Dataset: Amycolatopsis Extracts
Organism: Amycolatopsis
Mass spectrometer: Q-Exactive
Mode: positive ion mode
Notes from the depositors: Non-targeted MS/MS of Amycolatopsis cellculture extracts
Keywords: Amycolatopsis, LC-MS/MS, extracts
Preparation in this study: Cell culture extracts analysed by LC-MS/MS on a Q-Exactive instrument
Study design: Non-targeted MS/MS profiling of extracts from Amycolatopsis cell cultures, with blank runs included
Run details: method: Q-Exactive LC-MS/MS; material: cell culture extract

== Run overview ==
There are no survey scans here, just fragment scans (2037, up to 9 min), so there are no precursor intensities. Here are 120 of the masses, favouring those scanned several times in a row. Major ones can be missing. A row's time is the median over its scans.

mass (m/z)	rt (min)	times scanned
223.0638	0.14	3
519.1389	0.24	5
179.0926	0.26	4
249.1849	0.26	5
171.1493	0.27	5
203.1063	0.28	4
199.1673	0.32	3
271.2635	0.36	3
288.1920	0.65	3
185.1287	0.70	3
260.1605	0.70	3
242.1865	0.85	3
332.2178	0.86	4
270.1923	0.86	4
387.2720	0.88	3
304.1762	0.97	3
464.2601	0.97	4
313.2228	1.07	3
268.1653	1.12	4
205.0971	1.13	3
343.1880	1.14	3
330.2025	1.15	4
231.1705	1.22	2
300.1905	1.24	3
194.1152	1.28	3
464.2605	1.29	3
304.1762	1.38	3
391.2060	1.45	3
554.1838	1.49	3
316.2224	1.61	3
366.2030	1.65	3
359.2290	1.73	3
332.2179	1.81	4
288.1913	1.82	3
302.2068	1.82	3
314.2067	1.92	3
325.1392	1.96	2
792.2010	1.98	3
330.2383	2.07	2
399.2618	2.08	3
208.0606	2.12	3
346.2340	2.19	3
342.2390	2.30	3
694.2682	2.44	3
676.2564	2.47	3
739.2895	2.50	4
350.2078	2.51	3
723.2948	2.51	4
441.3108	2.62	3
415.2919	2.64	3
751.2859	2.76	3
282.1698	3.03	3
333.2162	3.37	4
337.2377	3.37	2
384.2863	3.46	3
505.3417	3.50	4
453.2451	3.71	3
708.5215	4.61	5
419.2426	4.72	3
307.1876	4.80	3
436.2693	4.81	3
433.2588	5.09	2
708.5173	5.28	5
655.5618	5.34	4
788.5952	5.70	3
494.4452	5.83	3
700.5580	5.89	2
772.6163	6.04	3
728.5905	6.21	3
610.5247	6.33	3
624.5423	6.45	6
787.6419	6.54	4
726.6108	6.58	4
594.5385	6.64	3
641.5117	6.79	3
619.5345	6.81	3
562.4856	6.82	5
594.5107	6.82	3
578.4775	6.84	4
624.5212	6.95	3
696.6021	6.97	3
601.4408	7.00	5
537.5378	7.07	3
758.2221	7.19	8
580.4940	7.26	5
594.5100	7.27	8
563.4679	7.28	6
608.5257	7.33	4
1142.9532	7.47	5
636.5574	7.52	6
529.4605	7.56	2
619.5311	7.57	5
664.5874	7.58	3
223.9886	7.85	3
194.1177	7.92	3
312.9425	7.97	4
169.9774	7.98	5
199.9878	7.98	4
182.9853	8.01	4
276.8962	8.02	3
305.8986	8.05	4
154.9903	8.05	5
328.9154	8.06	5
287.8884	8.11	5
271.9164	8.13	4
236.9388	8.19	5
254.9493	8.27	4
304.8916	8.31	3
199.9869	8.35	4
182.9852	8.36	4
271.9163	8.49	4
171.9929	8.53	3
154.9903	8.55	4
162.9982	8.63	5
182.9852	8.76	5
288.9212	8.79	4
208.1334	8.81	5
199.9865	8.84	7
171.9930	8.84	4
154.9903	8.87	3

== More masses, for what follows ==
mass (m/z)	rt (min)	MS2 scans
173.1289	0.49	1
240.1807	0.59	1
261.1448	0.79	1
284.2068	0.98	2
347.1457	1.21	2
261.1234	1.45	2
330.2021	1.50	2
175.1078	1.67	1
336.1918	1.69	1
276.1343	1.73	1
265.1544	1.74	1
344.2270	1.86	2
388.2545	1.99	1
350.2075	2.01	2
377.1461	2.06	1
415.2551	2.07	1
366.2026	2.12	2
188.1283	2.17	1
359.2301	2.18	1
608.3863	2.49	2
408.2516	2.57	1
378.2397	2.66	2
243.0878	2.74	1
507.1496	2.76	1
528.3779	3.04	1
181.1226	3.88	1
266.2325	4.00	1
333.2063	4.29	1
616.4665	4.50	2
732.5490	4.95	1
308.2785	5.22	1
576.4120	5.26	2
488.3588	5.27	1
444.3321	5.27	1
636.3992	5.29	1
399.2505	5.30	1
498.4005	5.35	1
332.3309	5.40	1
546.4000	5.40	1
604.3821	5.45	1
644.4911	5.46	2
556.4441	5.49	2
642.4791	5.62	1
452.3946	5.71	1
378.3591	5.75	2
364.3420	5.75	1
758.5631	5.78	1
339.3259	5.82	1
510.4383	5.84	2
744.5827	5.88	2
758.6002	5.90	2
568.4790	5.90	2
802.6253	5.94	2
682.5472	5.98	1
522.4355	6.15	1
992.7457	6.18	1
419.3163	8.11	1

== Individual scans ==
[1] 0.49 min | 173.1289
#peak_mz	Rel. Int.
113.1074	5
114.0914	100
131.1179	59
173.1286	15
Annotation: Likely N-(4-acetamidobutyl)acetamide, CC(=O)NCCCCNC(C)=O (C8H16N2O2, [M+H]+). Confidence 0.77. Class: Carboxylic acids and derivatives.
Annotated peaks:
- 113.1074 C6H13N2+
- 114.0914 C6H12NO+ from *CCCCNC(C)=O
- 131.1179 C6H15N2O+
- 173.1286 C8H17N2O2+ (precursor)
Ranked candidates for C8H16N2O2 [M+H]+:
- N-(4-acetamidobutyl)acetamide, CC(=O)NCCCCNC(C)=O (0.77)
- not listed (0.23)

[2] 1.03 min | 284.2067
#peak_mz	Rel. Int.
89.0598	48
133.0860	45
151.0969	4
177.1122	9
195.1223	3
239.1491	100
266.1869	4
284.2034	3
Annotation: Tentatively 3,6,9,12,15-Pentaoxaheptadecan-1-ol, CCOCCOCCOCCOCCOCCO (C12H26O6, [M+NH4]+). Confidence 0.55. Class: Organooxygen compounds.
Annotated peaks:
- 89.0598 C4H9O2+
- 133.0860 C6H13O3+
- 151.0969 C6H15O4+
- 239.1491 C10H23O6+
Ranked candidates for C12H26O6 [M+NH4]+:
- 3,6,9,12,15-Pentaoxaheptadecan-1-ol, CCOCCOCCOCCOCCOCCO (0.55)
- not listed (0.45)

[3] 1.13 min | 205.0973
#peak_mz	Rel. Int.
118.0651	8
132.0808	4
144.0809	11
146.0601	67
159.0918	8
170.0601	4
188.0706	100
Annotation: [M+H]+ of Tryptophan (C11H12N2O2); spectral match. c12ccccc1[nH]cc2CC(N)C(=O)O The isomer O=C(O)CNCc1c[nH]c2ccccc12 fits about as well. (Indoles and derivatives).
Annotated peaks:
- 118.0651 C8H8N+
- 132.0808 C9H10N+
- 144.0809 C10H10N+
- 146.0601 C9H8NO+
- 159.0918 C10H11N2+
- 170.0601 C11H8NO+
- 188.0706 C11H10NO2+

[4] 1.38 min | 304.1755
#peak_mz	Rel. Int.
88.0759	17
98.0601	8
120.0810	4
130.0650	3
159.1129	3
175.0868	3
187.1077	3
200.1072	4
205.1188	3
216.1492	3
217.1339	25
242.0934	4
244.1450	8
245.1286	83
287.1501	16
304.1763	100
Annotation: [M+H]+ of C15H21N5O2; probably N=C(N)NCCCC1NC(=O)C(Cc2ccccc2)NC1=O or a near isomer. Confidence 0.73. Class: Carboxylic acids and derivatives.
Annotated peaks:
- 88.0759 C4H10NO+
- 98.0601 C5H8NO+
- 120.0810 C8H10N+
- 200.1072 C13H14NO+
- 217.1339 C13H17N2O+
- 244.1450 C14H18N3O+
- 245.1286 C14H17N2O2+
- 287.1501 C15H19N4O2+
- 304.1763 C15H22N5O2+ (precursor)

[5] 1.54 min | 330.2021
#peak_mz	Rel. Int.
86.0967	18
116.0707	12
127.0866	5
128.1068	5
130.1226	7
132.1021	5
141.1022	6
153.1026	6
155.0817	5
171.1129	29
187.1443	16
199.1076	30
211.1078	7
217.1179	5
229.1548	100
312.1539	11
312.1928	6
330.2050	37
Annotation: [M+H]+ of C15H27N3O5; a weak lead is Thr-Pro-Ile, CCC(C)C(NC(=O)C1CCCN1C(=O)C(N)C(C)O)C(=O)O or something close to it. Confidence 0.52.
Annotated peaks:
- 86.0967 C5H12N+
- 116.0707 C5H10NO2+
- 127.0866 C6H11N2O+
- 128.1068 C7H14NO+
- 130.1226 C7H16NO+
- 132.1021 C6H14NO2+
- 141.1022 C7H13N2O+
- 153.1026 C8H13N2O+
- 155.0817 C7H11N2O2+
- 171.1129 C8H15N2O2+
- 187.1443 C9H19N2O2+
- 199.1076 C9H15N2O3+
- 211.1078 C10H15N2O3+
- 217.1179 C9H17N2O4+
- 229.1548 C11H21N2O3+
- 312.1928 C15H26N3O4+
- 330.2050 C15H28N3O5+ (precursor)
Ranked candidates for C15H27N3O5 [M+H]+:
- Thr-Pro-Ile, CCC(C)C(NC(=O)C1CCCN1C(=O)C(N)C(C)O)C(=O)O (0.42)
- Thr-Pro-Leu, CC(C)CC(NC(=O)C1CCCN1C(=O)C(N)C(C)O)C(=O)O (0.17)
- not listed (0.41)

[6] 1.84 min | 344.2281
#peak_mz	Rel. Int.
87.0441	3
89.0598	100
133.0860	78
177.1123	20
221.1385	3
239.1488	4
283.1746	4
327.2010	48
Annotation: [M+NH4]+ of C14H30O8: heptaethylene glycol, OCCOCCOCCOCCOCCOCCOCCO. Confidence 0.96. Class: Organooxygen compounds.
Annotated peaks:
- 89.0598 C4H9O2+ from *CCOCCO
- 133.0860 C6H13O3+ from *CCOCCOCCO
- 177.1123 C8H17O4+ from *CCOCCOCCOCCO
- 239.1488 C10H23O6+ from *OCCOCCOCCOCCOCCO
- 283.1746 C12H27O7+ from *OCCOCCOCCOCCOCCOCCO
- 327.2010 C14H31O8+
Ranked candidates for C14H30O8 [M+NH4]+:
- heptaethylene glycol, OCCOCCOCCOCCOCCOCCOCCO (0.96)
- not listed (0.04)

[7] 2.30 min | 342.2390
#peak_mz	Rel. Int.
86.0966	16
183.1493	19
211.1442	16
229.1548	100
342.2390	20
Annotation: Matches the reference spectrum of diprotin A. Formula C17H31N3O4, ion [M+H]+, structure CCC(C)C(N)C(=O)N1CCCC1C(=O)NC(C(=O)O)C(C)CC. A positional isomer or stereoisomer could give the same spectrum. (Organic acids and derivatives / Carboxylic acids and derivatives).
Annotated peaks:
- 86.0966 C5H12N+
- 183.1493 C10H19N2O+
- 211.1442 C11H19N2O2+
- 229.1548 C11H21N2O3+
- 342.2390 C17H32N3O4+ (precursor)

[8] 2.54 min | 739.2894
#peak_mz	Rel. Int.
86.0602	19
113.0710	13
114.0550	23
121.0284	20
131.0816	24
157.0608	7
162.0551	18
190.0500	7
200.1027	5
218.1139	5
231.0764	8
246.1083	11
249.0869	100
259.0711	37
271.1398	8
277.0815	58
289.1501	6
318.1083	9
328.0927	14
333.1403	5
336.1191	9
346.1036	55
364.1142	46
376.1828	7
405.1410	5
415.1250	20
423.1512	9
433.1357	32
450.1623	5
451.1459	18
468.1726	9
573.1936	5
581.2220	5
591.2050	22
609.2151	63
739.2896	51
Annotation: [M+H]+ of C30H42N8O14; a weak lead is Amychelin, O=CN(O)CCCC(NC(=O)C(CO)NC(=O)C(CO)NC(=O)C(CO)NC(=O)C1COC(c2ccccc2O)=N1)C(=O)NC1CCCN(O)C1=O or something close to it. Confidence 0.52. Class: Carboxylic acids and derivatives.
Annotated peaks:
- 86.0602 C4H8NO+
- 113.0710 C5H9N2O+
- 114.0550 C5H8NO2+
- 121.0284 C7H5O2+
- 131.0816 C5H11N2O2+
- 157.0608 C6H9N2O3+
- 162.0551 C9H8NO2+
- 190.0500 C10H8NO3+
- 200.1027 C8H14N3O3+
- 218.1139 C8H16N3O4+
- 231.0764 C12H11N2O3+
- 246.1083 C9H16N3O5+
- 249.0869 C12H13N2O4+
- 259.0711 C13H11N2O4+
- 277.0815 C13H13N2O5+
- 289.1501 C11H21N4O5+
- 318.1083 C15H16N3O5+
- 328.0927 C16H14N3O5+
- 609.2151 C25H33N6O12+
- 739.2896 C30H43N8O14+ (precursor)
Ranked candidates for C30H42N8O14 [M+H]+:
- Amychelin, O=CN(O)CCCC(NC(=O)C(CO)NC(=O)C(CO)NC(=O)C(CO)NC(=O)C1COC(c2ccccc2O)=N1)C(=O)NC1CCCN(O)C1=O (0.42)
- not listed (0.58)

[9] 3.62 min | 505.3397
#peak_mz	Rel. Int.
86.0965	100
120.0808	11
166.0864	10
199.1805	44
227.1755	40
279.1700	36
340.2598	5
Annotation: [M+H]+ of C27H44N4O5; a weak lead is CC(C)CC(N)C(=O)NC(CC(C)C)C(=O)NC(CC(C)C)C(=O)NC(Cc1ccccc1)C(=O)O or something close to it. Confidence 0.52. Class: Polypeptides.
Annotated peaks:
- 86.0965 C5H12N+
- 120.0808 C8H10N+
- 166.0864 C9H12NO2+
- 199.1805 C11H23N2O+
- 227.1755 C12H23N2O2+
- 279.1700 C15H23N2O3+
- 340.2598 C18H34N3O3+
Ranked candidates for C27H44N4O5 [M+H]+:
- CC(C)CC(N)C(=O)NC(CC(C)C)C(=O)NC(CC(C)C)C(=O)NC(Cc1ccccc1)C(=O)O (0.16)
- CCC(C)C(N)C(=O)NC(C(=O)NC(C(=O)NC(Cc1ccccc1)C(=O)O)C(C)CC)C(C)CC (0.06)
- not listed (0.78)

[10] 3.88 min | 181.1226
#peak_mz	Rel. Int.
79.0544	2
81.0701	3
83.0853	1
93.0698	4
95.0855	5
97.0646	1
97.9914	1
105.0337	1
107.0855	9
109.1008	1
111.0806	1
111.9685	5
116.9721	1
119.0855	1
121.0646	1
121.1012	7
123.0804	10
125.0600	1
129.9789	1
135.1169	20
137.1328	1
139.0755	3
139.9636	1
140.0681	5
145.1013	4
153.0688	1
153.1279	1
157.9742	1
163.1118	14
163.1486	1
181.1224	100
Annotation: [M+H]+ of C11H16O2; probably Dihydroactinidiolide, CC1(C)CCCC2(C)OC(=O)C=C12 or a near isomer. Confidence 0.76. Class: Benzofurans.
Annotated peaks:
- 79.0544 C6H7+
- 81.0701 C6H9+
- 93.0698 C7H9+
- 95.0855 C7H11+
- 107.0855 C8H11+
- 109.1008 C8H13+
- 111.0806 C7H11O+
- 121.1012 C9H13+
- 123.0804 C8H11O+
- 125.0600 C7H9O2+
- 135.1169 C10H15+
- 139.0755 C8H11O2+
- 145.1013 C11H13+
- 163.1118 C11H15O+
- 181.1224 C11H17O2+ (precursor)
Ranked candidates for C11H16O2 [M+H]+:
- Dihydroactinidiolide, CC1(C)CCCC2(C)OC(=O)C=C12 (0.29)
- not listed (0.71)

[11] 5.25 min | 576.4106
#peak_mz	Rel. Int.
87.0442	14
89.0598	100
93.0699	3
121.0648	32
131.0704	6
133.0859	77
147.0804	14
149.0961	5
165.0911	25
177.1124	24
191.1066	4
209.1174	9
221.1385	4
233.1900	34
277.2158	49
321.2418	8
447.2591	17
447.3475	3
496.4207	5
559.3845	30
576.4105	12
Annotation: Tentatively Anapoe-X-114, CC(C)(C)CC(C)(C)c1ccc(OCCOCCOCCOCCOCCOCCOCCOCCO)cc1 (C30H54O9, [M+NH4]+). Confidence 0.53.
Annotated peaks:
- 87.0442 C4H7O2+
- 89.0598 C4H9O2+
- 121.0648 C8H9O+
- 131.0704 C6H11O3+
- 133.0859 C6H13O3+
- 147.0804 C10H11O+
- 149.0961 C10H13O+
- 165.0911 C10H13O2+
- 177.1124 C8H17O4+
- 191.1066 C12H15O2+
- 209.1174 C12H17O3+
- 221.1385 C10H21O5+
- 233.1900 C16H25O+
- 277.2158 C18H29O2+
- 447.2591 C22H39O9+
- 559.3845 C30H55O9+
- 576.4105 C30H58NO9+ (precursor)
Ranked candidates for C30H54O9 [M+NH4]+:
- Anapoe-X-114, CC(C)(C)CC(C)(C)c1ccc(OCCOCCOCCOCCOCCOCCOCCOCCO)cc1 (0.53)
- CCCCCCCCc1ccc(OCCOCCOCCOCCOCCOCCOCCOCCO)cc1 (0.11)
- not listed (0.36)

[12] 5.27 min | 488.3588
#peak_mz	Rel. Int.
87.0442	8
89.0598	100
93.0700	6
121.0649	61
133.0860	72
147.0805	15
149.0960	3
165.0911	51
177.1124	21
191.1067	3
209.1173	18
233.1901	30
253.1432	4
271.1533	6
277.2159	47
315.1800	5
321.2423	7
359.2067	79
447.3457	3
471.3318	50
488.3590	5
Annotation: Likely CC(C)(C)CC(C)(C)c1ccc(OCCOCCOCCOCCOCCOCCO)cc1 (C26H46O7, [M+NH4]+). Confidence 0.78. Class: Benzene and substituted derivatives.
Annotated peaks:
- 87.0442 C4H7O2+
- 93.0700 C7H9+
- 121.0649 C8H9O+
- 147.0805 C10H11O+
- 165.0911 C10H13O2+
- 209.1173 C12H17O3+
- 233.1901 C16H25O+ from *CCOc1ccc(C(C)(C)CC(C)(C)C)cc1
- 271.1533 C14H23O5+
- 315.1800 C16H27O6+
- 359.2067 C18H31O7+ from *c1ccc(OCCOCCOCCOCCOCCOCCO)cc1
- 471.3318 C26H47O7+
- 488.3590 C26H50NO7+ (precursor)
Ranked candidates for C26H46O7 [M+NH4]+:
- CC(C)(C)CC(C)(C)c1ccc(OCCOCCOCCOCCOCCOCCO)cc1 (0.78)
- not listed (0.22)

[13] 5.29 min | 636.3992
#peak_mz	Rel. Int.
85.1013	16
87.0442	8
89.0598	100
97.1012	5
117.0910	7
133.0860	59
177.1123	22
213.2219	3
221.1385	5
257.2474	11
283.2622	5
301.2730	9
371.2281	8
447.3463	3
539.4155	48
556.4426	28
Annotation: [M+NH4]+ of C28H58O12S; probably CCCCCCCCCCCCOCCOCCOCCOCCOCCOCCOCCOCCOS(=O)(=O)O or a near isomer. Confidence 0.72. Class: Organic sulfuric acids and derivatives.
Annotated peaks:
- 85.1013 C6H13+
- 87.0442 C4H7O2+
- 89.0598 C4H9O2+
- 97.1012 C7H13+
- 117.0910 C6H13O2+
- 133.0860 C6H13O3+
- 177.1123 C8H17O4+
- 221.1385 C10H21O5+
- 257.2474 C16H33O2+
- 283.2622 C18H35O2+
- 301.2730 C18H37O3+
- 371.2281 C16H35O9+
- 539.4155 C28H59O9+

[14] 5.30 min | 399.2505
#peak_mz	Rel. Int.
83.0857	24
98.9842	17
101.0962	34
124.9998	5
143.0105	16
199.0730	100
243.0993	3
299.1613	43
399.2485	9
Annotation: [M+H]+ of Tri(butoxyethyl)phosphate (C18H39O7P); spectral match. CCCCOCCOP(=O)(OCCOCCCC)OCCOCCCC. Class: Organic acids and derivatives > Organic phosphoric acids and derivatives.
Annotated peaks:
- 83.0857 C6H11+
- 98.9842 H4O4P+
- 101.0962 C6H13O+ from *CCOCCCC
- 124.9998 C2H6O4P+
- 143.0105 C2H8O5P+
- 199.0730 C6H16O5P+
- 243.0993 C8H20O6P+
- 299.1613 C12H28O6P+ from *OP(=O)(OCCOCCCC)OCCOCCCC
- 399.2485 C18H40O7P+ (precursor)

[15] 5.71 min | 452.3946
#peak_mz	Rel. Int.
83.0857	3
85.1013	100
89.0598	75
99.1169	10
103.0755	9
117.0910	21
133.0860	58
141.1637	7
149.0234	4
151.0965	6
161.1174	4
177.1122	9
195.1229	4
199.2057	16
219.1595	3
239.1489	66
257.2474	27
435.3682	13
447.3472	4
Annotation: [M+NH4]+ of C24H50O6; a weak lead is CCCCCCCCCCCCCCOCCOCCOCCOCCOCCO or something close to it. Confidence 0.69. Class: Organooxygen compounds.
Annotated peaks:
- 85.1013 C6H13+
- 99.1169 C7H15+
- 103.0755 C5H11O2+
- 117.0910 C6H13O2+
- 141.1637 C10H21+
- 151.0965 C6H15O4+
- 195.1229 C8H19O5+
- 199.2057 C13H27O+
- 239.1489 C10H23O6+
- 435.3682 C24H51O6+

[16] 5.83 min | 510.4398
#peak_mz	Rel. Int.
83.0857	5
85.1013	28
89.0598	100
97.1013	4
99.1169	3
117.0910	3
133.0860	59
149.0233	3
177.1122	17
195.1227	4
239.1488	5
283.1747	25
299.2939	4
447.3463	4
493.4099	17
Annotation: [M+NH4]+ of C27H56O7; a weak lead is CCCCCCCCCCCCCCCOCCOCCOCCOCCOCCOCCO or something close to it. Confidence 0.50. Class: Organooxygen compounds.
Annotated peaks:
- 83.0857 C6H11+
- 85.1013 C6H13+
- 97.1013 C7H13+
- 195.1227 C8H19O5+
- 239.1488 C10H23O6+
- 283.1747 C12H27O7+
- 493.4099 C27H57O7+

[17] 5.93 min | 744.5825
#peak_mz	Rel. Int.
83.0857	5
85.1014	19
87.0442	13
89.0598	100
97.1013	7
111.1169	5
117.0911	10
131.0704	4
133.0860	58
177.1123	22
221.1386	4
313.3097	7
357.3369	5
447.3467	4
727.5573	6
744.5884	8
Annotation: [M+NH4]+ of C38H78O12; a weak lead is CCCCCCCCCCCCCCCCOCCOCCOCCOCCOCCOCCOCCOCCOCCOCCOCCO or something close to it. Confidence 0.63. Class: Organooxygen compounds.
Annotated peaks:
- 83.0857 C6H11+
- 85.1014 C6H13+
- 87.0442 C4H7O2+
- 89.0598 C4H9O2+
- 97.1013 C7H13+
- 111.1169 C8H15+
- 117.0911 C6H13O2+
- 131.0704 C6H11O3+
- 133.0860 C6H13O3+
- 177.1123 C8H17O4+
- 221.1386 C10H21O5+
- 313.3097 C20H41O2+
- 357.3369 C22H45O3+
- 727.5573 C38H79O12+
- 744.5884 C38H82NO12+ (precursor)

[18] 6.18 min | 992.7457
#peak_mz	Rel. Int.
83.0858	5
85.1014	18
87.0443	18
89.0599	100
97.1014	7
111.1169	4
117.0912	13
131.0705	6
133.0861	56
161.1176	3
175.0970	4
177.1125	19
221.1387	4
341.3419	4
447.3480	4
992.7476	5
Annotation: [M+NH4]+ of C50H102O17; a weak lead is CCCCCCCCCCCCCCCCCCOCCOCCOCCOCCOCCOCCOCCOCCOCCOCCOCCOCCOCCOCCOCCOCCO or something close to it. Confidence 0.53.
Annotated peaks:
- 83.0858 C6H11+
- 85.1014 C6H13+
- 87.0443 C4H7O2+
- 89.0599 C4H9O2+
- 97.1014 C7H13+
- 111.1169 C8H15+
- 117.0912 C6H13O2+
- 131.0705 C6H11O3+
- 133.0861 C6H13O3+
- 177.1125 C8H17O4+
- 341.3419 C22H45O2+
- 447.3480 C28H47O4+
- 992.7476 C50H106NO17+ (precursor)

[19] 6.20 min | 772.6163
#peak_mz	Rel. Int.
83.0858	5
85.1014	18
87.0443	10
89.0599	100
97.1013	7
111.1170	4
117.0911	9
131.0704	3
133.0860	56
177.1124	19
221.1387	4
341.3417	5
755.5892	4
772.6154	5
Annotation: [M+NH4]+ of C40H82O12; probably CCCCCCCCCCCCCCCCCCOCCOCCOCCOCCOCCOCCOCCOCCOCCOCCOCCO or a near isomer. Confidence 0.71. Class: Organooxygen compounds.
Annotated peaks:
- 83.0858 C6H11+
- 85.1014 C6H13+
- 87.0443 C4H7O2+
- 89.0599 C4H9O2+
- 97.1013 C7H13+
- 111.1170 C8H15+
- 117.0911 C6H13O2+
- 133.0860 C6H13O3+
- 177.1124 C8H17O4+
- 341.3417 C22H45O2+
- 755.5892 C40H83O12+
- 772.6154 C40H86NO12+ (precursor)

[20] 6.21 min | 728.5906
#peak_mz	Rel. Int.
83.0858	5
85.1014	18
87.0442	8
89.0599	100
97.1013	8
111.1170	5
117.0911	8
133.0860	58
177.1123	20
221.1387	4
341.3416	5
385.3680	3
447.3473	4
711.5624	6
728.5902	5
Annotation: [M+NH4]+ of C38H78O11; a weak lead is CCCCCCCCCCCCCCCCCCOCCOCCOCCOCCOCCOCCOCCOCCOCCOCCO or something close to it. Confidence 0.53. Class: Organooxygen compounds.
Annotated peaks:
- 83.0858 C6H11+
- 85.1014 C6H13+
- 87.0442 C4H7O2+
- 97.1013 C7H13+
- 111.1170 C8H15+
- 117.0911 C6H13O2+
- 341.3416 C22H45O2+
- 711.5624 C38H79O11+
- 728.5902 C38H82NO11+ (precursor)

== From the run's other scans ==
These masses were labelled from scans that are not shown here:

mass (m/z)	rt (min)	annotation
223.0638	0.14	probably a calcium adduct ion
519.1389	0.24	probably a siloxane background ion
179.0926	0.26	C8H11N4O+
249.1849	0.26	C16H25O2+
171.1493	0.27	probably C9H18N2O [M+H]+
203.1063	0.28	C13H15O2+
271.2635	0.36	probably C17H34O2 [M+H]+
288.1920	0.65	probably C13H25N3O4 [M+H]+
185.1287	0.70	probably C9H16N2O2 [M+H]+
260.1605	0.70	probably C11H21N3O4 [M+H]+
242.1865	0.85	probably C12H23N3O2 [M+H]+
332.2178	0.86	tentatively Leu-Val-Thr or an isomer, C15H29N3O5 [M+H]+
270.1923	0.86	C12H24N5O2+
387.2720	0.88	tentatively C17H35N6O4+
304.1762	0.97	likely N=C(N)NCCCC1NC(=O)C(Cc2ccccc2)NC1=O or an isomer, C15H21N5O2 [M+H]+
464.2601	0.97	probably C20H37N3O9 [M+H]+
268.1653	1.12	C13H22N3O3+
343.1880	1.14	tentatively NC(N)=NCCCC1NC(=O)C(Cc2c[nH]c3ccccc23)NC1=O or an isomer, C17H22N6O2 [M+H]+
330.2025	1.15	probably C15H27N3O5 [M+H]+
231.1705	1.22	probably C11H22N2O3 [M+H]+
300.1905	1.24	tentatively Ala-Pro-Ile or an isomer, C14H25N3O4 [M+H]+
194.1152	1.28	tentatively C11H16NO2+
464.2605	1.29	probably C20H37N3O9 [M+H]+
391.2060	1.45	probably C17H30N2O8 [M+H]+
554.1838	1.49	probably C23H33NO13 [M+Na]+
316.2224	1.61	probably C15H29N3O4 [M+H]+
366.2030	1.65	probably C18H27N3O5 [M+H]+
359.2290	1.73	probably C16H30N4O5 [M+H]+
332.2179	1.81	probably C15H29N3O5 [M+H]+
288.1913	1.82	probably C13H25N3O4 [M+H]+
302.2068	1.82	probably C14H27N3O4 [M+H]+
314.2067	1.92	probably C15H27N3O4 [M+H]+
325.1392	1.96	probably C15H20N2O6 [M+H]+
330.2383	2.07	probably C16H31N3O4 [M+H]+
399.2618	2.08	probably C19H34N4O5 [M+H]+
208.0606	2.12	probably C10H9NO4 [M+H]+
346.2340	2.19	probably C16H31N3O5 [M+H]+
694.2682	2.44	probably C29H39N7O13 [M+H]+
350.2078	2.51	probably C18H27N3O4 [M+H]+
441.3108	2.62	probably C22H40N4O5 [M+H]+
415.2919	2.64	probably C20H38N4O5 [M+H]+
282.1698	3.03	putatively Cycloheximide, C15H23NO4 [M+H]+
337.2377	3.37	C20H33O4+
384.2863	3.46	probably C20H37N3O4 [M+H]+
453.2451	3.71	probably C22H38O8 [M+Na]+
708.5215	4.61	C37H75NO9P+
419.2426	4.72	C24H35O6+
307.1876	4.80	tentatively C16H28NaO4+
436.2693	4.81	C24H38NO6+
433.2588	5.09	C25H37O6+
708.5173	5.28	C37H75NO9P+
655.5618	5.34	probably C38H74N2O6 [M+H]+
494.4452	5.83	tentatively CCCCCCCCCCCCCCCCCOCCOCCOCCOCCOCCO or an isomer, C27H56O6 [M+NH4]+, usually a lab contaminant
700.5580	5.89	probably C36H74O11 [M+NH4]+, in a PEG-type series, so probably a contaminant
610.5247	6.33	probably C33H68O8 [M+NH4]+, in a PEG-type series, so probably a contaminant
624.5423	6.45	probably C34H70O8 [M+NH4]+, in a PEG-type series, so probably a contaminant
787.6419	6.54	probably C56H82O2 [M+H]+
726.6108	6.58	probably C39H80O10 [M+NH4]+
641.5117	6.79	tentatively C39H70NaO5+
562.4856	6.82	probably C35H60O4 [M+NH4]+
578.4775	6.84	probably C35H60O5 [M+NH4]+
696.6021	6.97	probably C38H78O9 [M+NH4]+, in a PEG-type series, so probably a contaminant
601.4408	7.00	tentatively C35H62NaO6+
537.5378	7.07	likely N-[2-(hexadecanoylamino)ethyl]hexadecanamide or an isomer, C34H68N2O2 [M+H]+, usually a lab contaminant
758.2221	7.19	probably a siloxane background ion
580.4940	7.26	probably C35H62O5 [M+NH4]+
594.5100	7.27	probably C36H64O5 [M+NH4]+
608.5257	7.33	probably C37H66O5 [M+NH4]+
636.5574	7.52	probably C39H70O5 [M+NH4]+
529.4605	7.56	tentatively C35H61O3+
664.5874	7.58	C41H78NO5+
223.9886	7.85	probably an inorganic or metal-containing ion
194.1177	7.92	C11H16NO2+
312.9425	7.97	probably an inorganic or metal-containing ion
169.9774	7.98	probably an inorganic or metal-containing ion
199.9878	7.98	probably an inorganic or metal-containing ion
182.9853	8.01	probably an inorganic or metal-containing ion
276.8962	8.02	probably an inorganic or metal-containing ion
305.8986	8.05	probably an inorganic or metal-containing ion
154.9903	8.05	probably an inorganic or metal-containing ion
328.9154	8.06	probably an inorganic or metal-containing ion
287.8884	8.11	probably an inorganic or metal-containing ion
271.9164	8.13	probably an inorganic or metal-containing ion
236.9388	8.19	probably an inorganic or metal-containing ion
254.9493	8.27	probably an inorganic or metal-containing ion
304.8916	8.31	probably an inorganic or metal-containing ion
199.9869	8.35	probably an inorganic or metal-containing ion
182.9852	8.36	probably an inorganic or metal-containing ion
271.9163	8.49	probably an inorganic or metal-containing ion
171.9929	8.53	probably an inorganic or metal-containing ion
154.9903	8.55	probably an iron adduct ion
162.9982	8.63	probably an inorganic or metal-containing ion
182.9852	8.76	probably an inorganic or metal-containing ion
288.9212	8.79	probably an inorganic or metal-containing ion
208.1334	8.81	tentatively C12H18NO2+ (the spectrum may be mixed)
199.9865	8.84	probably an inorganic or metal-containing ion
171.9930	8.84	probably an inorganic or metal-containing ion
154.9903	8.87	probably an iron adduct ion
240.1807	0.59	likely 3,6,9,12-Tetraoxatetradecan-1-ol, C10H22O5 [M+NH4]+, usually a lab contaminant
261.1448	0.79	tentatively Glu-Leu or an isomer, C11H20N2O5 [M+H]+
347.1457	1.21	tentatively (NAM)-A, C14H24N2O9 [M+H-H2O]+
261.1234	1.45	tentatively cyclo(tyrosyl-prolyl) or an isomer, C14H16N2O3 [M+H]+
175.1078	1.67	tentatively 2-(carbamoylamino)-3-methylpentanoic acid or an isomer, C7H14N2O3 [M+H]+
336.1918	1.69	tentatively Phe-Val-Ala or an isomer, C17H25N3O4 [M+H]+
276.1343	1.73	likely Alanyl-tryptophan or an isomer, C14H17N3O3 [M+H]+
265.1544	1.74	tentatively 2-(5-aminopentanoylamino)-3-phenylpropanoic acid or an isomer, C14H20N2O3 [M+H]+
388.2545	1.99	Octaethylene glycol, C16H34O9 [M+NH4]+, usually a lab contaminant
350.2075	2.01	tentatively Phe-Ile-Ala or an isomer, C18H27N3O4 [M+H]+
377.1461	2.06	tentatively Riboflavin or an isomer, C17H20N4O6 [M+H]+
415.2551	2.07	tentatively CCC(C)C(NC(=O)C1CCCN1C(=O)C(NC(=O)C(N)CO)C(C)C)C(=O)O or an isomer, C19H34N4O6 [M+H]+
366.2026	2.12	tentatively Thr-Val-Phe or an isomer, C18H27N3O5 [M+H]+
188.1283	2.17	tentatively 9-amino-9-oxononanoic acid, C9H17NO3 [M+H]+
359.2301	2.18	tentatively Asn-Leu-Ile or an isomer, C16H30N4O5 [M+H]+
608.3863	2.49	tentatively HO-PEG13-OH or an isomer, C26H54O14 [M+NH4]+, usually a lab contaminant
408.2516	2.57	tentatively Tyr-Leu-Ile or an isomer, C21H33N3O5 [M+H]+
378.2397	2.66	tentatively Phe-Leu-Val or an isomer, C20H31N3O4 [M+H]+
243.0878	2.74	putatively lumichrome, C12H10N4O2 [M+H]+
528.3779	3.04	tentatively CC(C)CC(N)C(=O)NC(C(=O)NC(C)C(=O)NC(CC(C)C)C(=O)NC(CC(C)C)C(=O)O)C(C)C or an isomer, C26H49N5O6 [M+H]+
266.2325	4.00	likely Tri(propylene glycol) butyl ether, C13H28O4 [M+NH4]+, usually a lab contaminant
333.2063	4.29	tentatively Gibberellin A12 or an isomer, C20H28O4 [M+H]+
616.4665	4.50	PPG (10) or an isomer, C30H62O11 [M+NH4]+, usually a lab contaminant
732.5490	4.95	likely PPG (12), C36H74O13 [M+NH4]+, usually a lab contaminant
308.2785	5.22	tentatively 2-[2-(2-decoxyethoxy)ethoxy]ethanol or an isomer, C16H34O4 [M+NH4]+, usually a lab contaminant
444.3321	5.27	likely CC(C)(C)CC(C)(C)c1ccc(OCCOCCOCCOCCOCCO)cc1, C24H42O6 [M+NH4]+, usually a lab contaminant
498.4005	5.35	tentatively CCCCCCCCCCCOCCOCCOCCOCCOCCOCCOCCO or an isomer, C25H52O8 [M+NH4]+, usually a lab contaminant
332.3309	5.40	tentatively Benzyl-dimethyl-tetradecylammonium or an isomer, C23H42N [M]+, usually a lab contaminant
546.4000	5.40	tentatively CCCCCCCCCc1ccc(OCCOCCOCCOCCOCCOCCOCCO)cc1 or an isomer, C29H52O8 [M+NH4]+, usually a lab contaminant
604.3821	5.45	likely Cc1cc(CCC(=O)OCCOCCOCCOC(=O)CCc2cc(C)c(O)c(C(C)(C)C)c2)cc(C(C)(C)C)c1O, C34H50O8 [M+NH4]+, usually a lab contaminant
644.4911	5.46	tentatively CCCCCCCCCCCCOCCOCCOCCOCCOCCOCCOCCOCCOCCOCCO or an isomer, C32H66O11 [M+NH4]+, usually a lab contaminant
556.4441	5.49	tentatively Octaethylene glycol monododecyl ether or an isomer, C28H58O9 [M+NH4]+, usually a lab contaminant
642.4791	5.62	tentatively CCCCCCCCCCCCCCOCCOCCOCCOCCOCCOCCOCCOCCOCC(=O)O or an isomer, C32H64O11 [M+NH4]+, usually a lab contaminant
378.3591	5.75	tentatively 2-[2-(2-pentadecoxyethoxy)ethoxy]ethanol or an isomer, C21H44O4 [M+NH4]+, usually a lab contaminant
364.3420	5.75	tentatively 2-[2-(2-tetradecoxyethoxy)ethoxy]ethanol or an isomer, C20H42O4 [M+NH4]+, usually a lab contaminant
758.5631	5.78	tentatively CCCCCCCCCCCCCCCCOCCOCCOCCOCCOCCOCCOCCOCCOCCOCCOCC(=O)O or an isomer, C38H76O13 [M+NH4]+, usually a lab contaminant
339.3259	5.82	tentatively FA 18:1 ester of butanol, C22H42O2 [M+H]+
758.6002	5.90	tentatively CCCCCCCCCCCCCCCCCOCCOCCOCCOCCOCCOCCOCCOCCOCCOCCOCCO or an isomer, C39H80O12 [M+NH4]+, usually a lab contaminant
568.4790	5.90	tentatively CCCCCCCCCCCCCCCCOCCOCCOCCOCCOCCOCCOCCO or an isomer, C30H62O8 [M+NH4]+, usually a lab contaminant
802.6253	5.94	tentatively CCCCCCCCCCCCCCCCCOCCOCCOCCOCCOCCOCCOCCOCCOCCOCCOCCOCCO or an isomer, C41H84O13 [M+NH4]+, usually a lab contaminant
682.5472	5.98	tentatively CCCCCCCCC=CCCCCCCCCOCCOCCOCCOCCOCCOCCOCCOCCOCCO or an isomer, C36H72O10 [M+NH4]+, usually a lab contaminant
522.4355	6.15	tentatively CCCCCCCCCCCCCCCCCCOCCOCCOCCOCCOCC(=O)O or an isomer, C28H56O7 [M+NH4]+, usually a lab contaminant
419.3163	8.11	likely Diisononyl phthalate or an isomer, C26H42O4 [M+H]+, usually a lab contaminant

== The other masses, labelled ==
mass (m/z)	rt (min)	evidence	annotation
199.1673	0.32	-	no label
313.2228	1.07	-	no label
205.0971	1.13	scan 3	putatively Tryptophan or an isomer, C11H12N2O2 [M+H]+
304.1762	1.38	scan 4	likely N=C(N)NCCCC1NC(=O)C(Cc2ccccc2)NC1=O or an isomer, C15H21N5O2 [M+H]+
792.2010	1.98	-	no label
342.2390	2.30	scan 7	putatively diprotin A or an isomer, C17H31N3O4 [M+H]+
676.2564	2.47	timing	probably [M+H-H2O]+ of the molecule that gives 694.2682 (C29H39N7O13)
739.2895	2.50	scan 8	tentatively Amychelin or an isomer, C30H42N8O14 [M+H]+
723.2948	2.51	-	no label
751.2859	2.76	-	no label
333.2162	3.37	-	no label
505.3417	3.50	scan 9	tentatively CC(C)CC(N)C(=O)NC(CC(C)C)C(=O)NC(CC(C)C)C(=O)NC(Cc1ccccc1)C(=O)O or an isomer, C27H44N4O5 [M+H]+
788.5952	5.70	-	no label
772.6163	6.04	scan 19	likely CCCCCCCCCCCCCCCCCCOCCOCCOCCOCCOCCOCCOCCOCCOCCOCCOCCO or an isomer, C40H82O12 [M+NH4]+, usually a lab contaminant
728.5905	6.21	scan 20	tentatively CCCCCCCCCCCCCCCCCCOCCOCCOCCOCCOCCOCCOCCOCCOCCOCCO or an isomer, C38H78O11 [M+NH4]+, usually a lab contaminant
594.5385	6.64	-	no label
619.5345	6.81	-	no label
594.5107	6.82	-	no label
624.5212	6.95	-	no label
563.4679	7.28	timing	probably [M+H]+ of the molecule that gives 580.4940 (C35H62O5)
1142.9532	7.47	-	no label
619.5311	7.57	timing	probably [M+H]+ of the molecule that gives 636.5574 (C39H70O5)
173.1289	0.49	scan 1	likely N-(4-acetamidobutyl)acetamide, C8H16N2O2 [M+H]+
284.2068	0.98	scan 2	tentatively 3,6,9,12,15-Pentaoxaheptadecan-1-ol, C12H26O6 [M+NH4]+, usually a lab contaminant
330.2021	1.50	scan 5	tentatively Thr-Pro-Ile or an isomer, C15H27N3O5 [M+H]+
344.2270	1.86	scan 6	heptaethylene glycol, C14H30O8 [M+NH4]+, usually a lab contaminant
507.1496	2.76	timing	probably [2M+Na]+ of the molecule that gives 243.0878 (putatively lumichrome)
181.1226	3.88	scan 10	likely Dihydroactinidiolide or an isomer, C11H16O2 [M+H]+
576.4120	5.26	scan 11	tentatively Anapoe-X-114, C30H54O9 [M+NH4]+, usually a lab contaminant
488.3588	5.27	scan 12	likely CC(C)(C)CC(C)(C)c1ccc(OCCOCCOCCOCCOCCOCCO)cc1, C26H46O7 [M+NH4]+, usually a lab contaminant
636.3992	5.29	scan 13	likely CCCCCCCCCCCCOCCOCCOCCOCCOCCOCCOCCOCCOS(=O)(=O)O or an isomer, C28H58O12S [M+NH4]+, usually a lab contaminant
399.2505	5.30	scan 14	putatively Tri(butoxyethyl)phosphate, C18H39O7P [M+H]+, usually a lab contaminant
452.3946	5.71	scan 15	tentatively CCCCCCCCCCCCCCOCCOCCOCCOCCOCCO or an isomer, C24H50O6 [M+NH4]+, usually a lab contaminant
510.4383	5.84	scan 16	tentatively CCCCCCCCCCCCCCCOCCOCCOCCOCCOCCOCCO or an isomer, C27H56O7 [M+NH4]+, usually a lab contaminant
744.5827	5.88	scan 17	tentatively CCCCCCCCCCCCCCCCOCCOCCOCCOCCOCCOCCOCCOCCOCCOCCOCCO or an isomer, C38H78O12 [M+NH4]+, usually a lab contaminant
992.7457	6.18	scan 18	tentatively CCCCCCCCCCCCCCCCCCOCCOCCOCCOCCOCCOCCOCCOCCOCCOCCOCCOCCOCCOCCOCCOCCO or an isomer, C50H102O17 [M+NH4]+, usually a lab contaminant

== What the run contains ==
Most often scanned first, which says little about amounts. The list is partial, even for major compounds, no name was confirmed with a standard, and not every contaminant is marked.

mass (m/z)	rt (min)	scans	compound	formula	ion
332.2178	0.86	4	tentatively Leu-Val-Thr or an isomer	C15H29N3O5	[M+H]+
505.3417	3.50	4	tentatively CC(C)CC(N)C(=O)NC(CC(C)C)C(=O)NC(CC(C)C)C(=O)NC(Cc1ccccc1)C(=O)O or an isomer	C27H44N4O5	[M+H]+
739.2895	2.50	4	tentatively Amychelin or an isomer	C30H42N8O14	[M+H]+
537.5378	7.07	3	likely N-[2-(hexadecanoylamino)ethyl]hexadecanamide or an isomer, usually a lab contaminant	C34H68N2O2	[M+H]+
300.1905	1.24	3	tentatively Ala-Pro-Ile or an isomer	C14H25N3O4	[M+H]+
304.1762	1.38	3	likely N=C(N)NCCCC1NC(=O)C(Cc2ccccc2)NC1=O or an isomer	C15H21N5O2	[M+H]+
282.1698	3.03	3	putatively Cycloheximide	C15H23NO4	[M+H]+
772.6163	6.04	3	likely CCCCCCCCCCCCCCCCCCOCCOCCOCCOCCOCCOCCOCCOCCOCCOCCOCCO or an isomer, usually a lab contaminant	C40H82O12	[M+NH4]+
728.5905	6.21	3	tentatively CCCCCCCCCCCCCCCCCCOCCOCCOCCOCCOCCOCCOCCOCCOCCOCCO or an isomer, usually a lab contaminant	C38H78O11	[M+NH4]+
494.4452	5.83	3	tentatively CCCCCCCCCCCCCCCCCOCCOCCOCCOCCOCCO or an isomer, usually a lab contaminant	C27H56O6	[M+NH4]+
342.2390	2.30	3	putatively diprotin A or an isomer	C17H31N3O4	[M+H]+
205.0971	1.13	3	putatively Tryptophan or an isomer	C11H12N2O2	[M+H]+
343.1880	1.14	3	tentatively NC(N)=NCCCC1NC(=O)C(Cc2c[nH]c3ccccc23)NC1=O or an isomer	C17H22N6O2	[M+H]+
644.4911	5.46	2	tentatively CCCCCCCCCCCCOCCOCCOCCOCCOCCOCCOCCOCCOCCOCCO or an isomer, usually a lab contaminant	C32H66O11	[M+NH4]+
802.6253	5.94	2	tentatively CCCCCCCCCCCCCCCCCOCCOCCOCCOCCOCCOCCOCCOCCOCCOCCOCCOCCO or an isomer, usually a lab contaminant	C41H84O13	[M+NH4]+
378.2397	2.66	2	tentatively Phe-Leu-Val or an isomer	C20H31N3O4	[M+H]+
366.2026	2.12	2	tentatively Thr-Val-Phe or an isomer	C18H27N3O5	[M+H]+
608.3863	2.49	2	tentatively HO-PEG13-OH or an isomer, usually a lab contaminant	C26H54O14	[M+NH4]+
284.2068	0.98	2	tentatively 3,6,9,12,15-Pentaoxaheptadecan-1-ol, usually a lab contaminant	C12H26O6	[M+NH4]+
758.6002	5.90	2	tentatively CCCCCCCCCCCCCCCCCOCCOCCOCCOCCOCCOCCOCCOCCOCCOCCOCCO or an isomer, usually a lab contaminant	C39H80O12	[M+NH4]+
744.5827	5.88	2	tentatively CCCCCCCCCCCCCCCCOCCOCCOCCOCCOCCOCCOCCOCCOCCOCCOCCO or an isomer, usually a lab contaminant	C38H78O12	[M+NH4]+
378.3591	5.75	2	tentatively 2-[2-(2-pentadecoxyethoxy)ethoxy]ethanol or an isomer, usually a lab contaminant	C21H44O4	[M+NH4]+
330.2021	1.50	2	tentatively Thr-Pro-Ile or an isomer	C15H27N3O5	[M+H]+
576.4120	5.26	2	tentatively Anapoe-X-114, usually a lab contaminant	C30H54O9	[M+NH4]+
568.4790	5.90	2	tentatively CCCCCCCCCCCCCCCCOCCOCCOCCOCCOCCOCCOCCO or an isomer, usually a lab contaminant	C30H62O8	[M+NH4]+
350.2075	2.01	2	tentatively Phe-Ile-Ala or an isomer	C18H27N3O4	[M+H]+
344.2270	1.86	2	heptaethylene glycol, usually a lab contaminant	C14H30O8	[M+NH4]+
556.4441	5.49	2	tentatively Octaethylene glycol monododecyl ether or an isomer, usually a lab contaminant	C28H58O9	[M+NH4]+
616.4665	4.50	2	PPG (10) or an isomer, usually a lab contaminant	C30H62O11	[M+NH4]+
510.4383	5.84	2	tentatively CCCCCCCCCCCCCCCOCCOCCOCCOCCOCCOCCO or an isomer, usually a lab contaminant	C27H56O7	[M+NH4]+
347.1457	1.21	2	tentatively (NAM)-A	C14H24N2O9	[M+H-H2O]+
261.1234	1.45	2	tentatively cyclo(tyrosyl-prolyl) or an isomer	C14H16N2O3	[M+H]+
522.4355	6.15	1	tentatively CCCCCCCCCCCCCCCCCCOCCOCCOCCOCCOCC(=O)O or an isomer, usually a lab contaminant	C28H56O7	[M+NH4]+
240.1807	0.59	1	likely 3,6,9,12-Tetraoxatetradecan-1-ol, usually a lab contaminant	C10H22O5	[M+NH4]+
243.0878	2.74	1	putatively lumichrome	C12H10N4O2	[M+H]+
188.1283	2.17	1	tentatively 9-amino-9-oxononanoic acid	C9H17NO3	[M+H]+
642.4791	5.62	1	tentatively CCCCCCCCCCCCCCOCCOCCOCCOCCOCCOCCOCCOCCOCC(=O)O or an isomer, usually a lab contaminant	C32H64O11	[M+NH4]+
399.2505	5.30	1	putatively Tri(butoxyethyl)phosphate, usually a lab contaminant	C18H39O7P	[M+H]+
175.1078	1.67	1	tentatively 2-(carbamoylamino)-3-methylpentanoic acid or an isomer	C7H14N2O3	[M+H]+
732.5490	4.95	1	likely PPG (12), usually a lab contaminant	C36H74O13	[M+NH4]+
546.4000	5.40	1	tentatively CCCCCCCCCc1ccc(OCCOCCOCCOCCOCCOCCOCCO)cc1 or an isomer, usually a lab contaminant	C29H52O8	[M+NH4]+
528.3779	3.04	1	tentatively CC(C)CC(N)C(=O)NC(C(=O)NC(C)C(=O)NC(CC(C)C)C(=O)NC(CC(C)C)C(=O)O)C(C)C or an isomer	C26H49N5O6	[M+H]+
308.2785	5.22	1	tentatively 2-[2-(2-decoxyethoxy)ethoxy]ethanol or an isomer, usually a lab contaminant	C16H34O4	[M+NH4]+
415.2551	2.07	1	tentatively CCC(C)C(NC(=O)C1CCCN1C(=O)C(NC(=O)C(N)CO)C(C)C)C(=O)O or an isomer	C19H34N4O6	[M+H]+
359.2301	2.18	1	tentatively Asn-Leu-Ile or an isomer	C16H30N4O5	[M+H]+
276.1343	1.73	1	likely Alanyl-tryptophan or an isomer	C14H17N3O3	[M+H]+
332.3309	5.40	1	tentatively Benzyl-dimethyl-tetradecylammonium or an isomer, usually a lab contaminant	C23H42N	[M]+
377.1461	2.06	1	tentatively Riboflavin or an isomer	C17H20N4O6	[M+H]+
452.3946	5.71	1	tentatively CCCCCCCCCCCCCCOCCOCCOCCOCCOCCO or an isomer, usually a lab contaminant	C24H50O6	[M+NH4]+
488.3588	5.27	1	likely CC(C)(C)CC(C)(C)c1ccc(OCCOCCOCCOCCOCCOCCO)cc1, usually a lab contaminant	C26H46O7	[M+NH4]+
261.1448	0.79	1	tentatively Glu-Leu or an isomer	C11H20N2O5	[M+H]+
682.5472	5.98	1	tentatively CCCCCCCCC=CCCCCCCCCOCCOCCOCCOCCOCCOCCOCCOCCOCCO or an isomer, usually a lab contaminant	C36H72O10	[M+NH4]+
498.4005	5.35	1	tentatively CCCCCCCCCCCOCCOCCOCCOCCOCCOCCOCCO or an isomer, usually a lab contaminant	C25H52O8	[M+NH4]+
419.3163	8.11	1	likely Diisononyl phthalate or an isomer, usually a lab contaminant	C26H42O4	[M+H]+
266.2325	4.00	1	likely Tri(propylene glycol) butyl ether, usually a lab contaminant	C13H28O4	[M+NH4]+
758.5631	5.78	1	tentatively CCCCCCCCCCCCCCCCOCCOCCOCCOCCOCCOCCOCCOCCOCCOCCOCC(=O)O or an isomer, usually a lab contaminant	C38H76O13	[M+NH4]+
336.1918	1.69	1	tentatively Phe-Val-Ala or an isomer	C17H25N3O4	[M+H]+
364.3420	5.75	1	tentatively 2-[2-(2-tetradecoxyethoxy)ethoxy]ethanol or an isomer, usually a lab contaminant	C20H42O4	[M+NH4]+
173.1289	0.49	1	likely N-(4-acetamidobutyl)acetamide	C8H16N2O2	[M+H]+
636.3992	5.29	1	likely CCCCCCCCCCCCOCCOCCOCCOCCOCCOCCOCCOCCOS(=O)(=O)O or an isomer, usually a lab contaminant	C28H58O12S	[M+NH4]+
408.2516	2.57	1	tentatively Tyr-Leu-Ile or an isomer	C21H33N3O5	[M+H]+
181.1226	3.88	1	likely Dihydroactinidiolide or an isomer	C11H16O2	[M+H]+
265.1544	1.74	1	tentatively 2-(5-aminopentanoylamino)-3-phenylpropanoic acid or an isomer	C14H20N2O3	[M+H]+
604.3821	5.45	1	likely Cc1cc(CCC(=O)OCCOCCOCCOC(=O)CCc2cc(C)c(O)c(C(C)(C)C)c2)cc(C(C)(C)C)c1O, usually a lab contaminant	C34H50O8	[M+NH4]+
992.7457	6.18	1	tentatively CCCCCCCCCCCCCCCCCCOCCOCCOCCOCCOCCOCCOCCOCCOCCOCCOCCOCCOCCOCCOCCOCCO or an isomer, usually a lab contaminant	C50H102O17	[M+NH4]+
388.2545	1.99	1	Octaethylene glycol, usually a lab contaminant	C16H34O9	[M+NH4]+
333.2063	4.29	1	tentatively Gibberellin A12 or an isomer	C20H28O4	[M+H]+
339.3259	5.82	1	tentatively FA 18:1 ester of butanol	C22H42O2	[M+H]+
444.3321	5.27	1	likely CC(C)(C)CC(C)(C)c1ccc(OCCOCCOCCOCCOCCO)cc1, usually a lab contaminant	C24H42O6	[M+NH4]+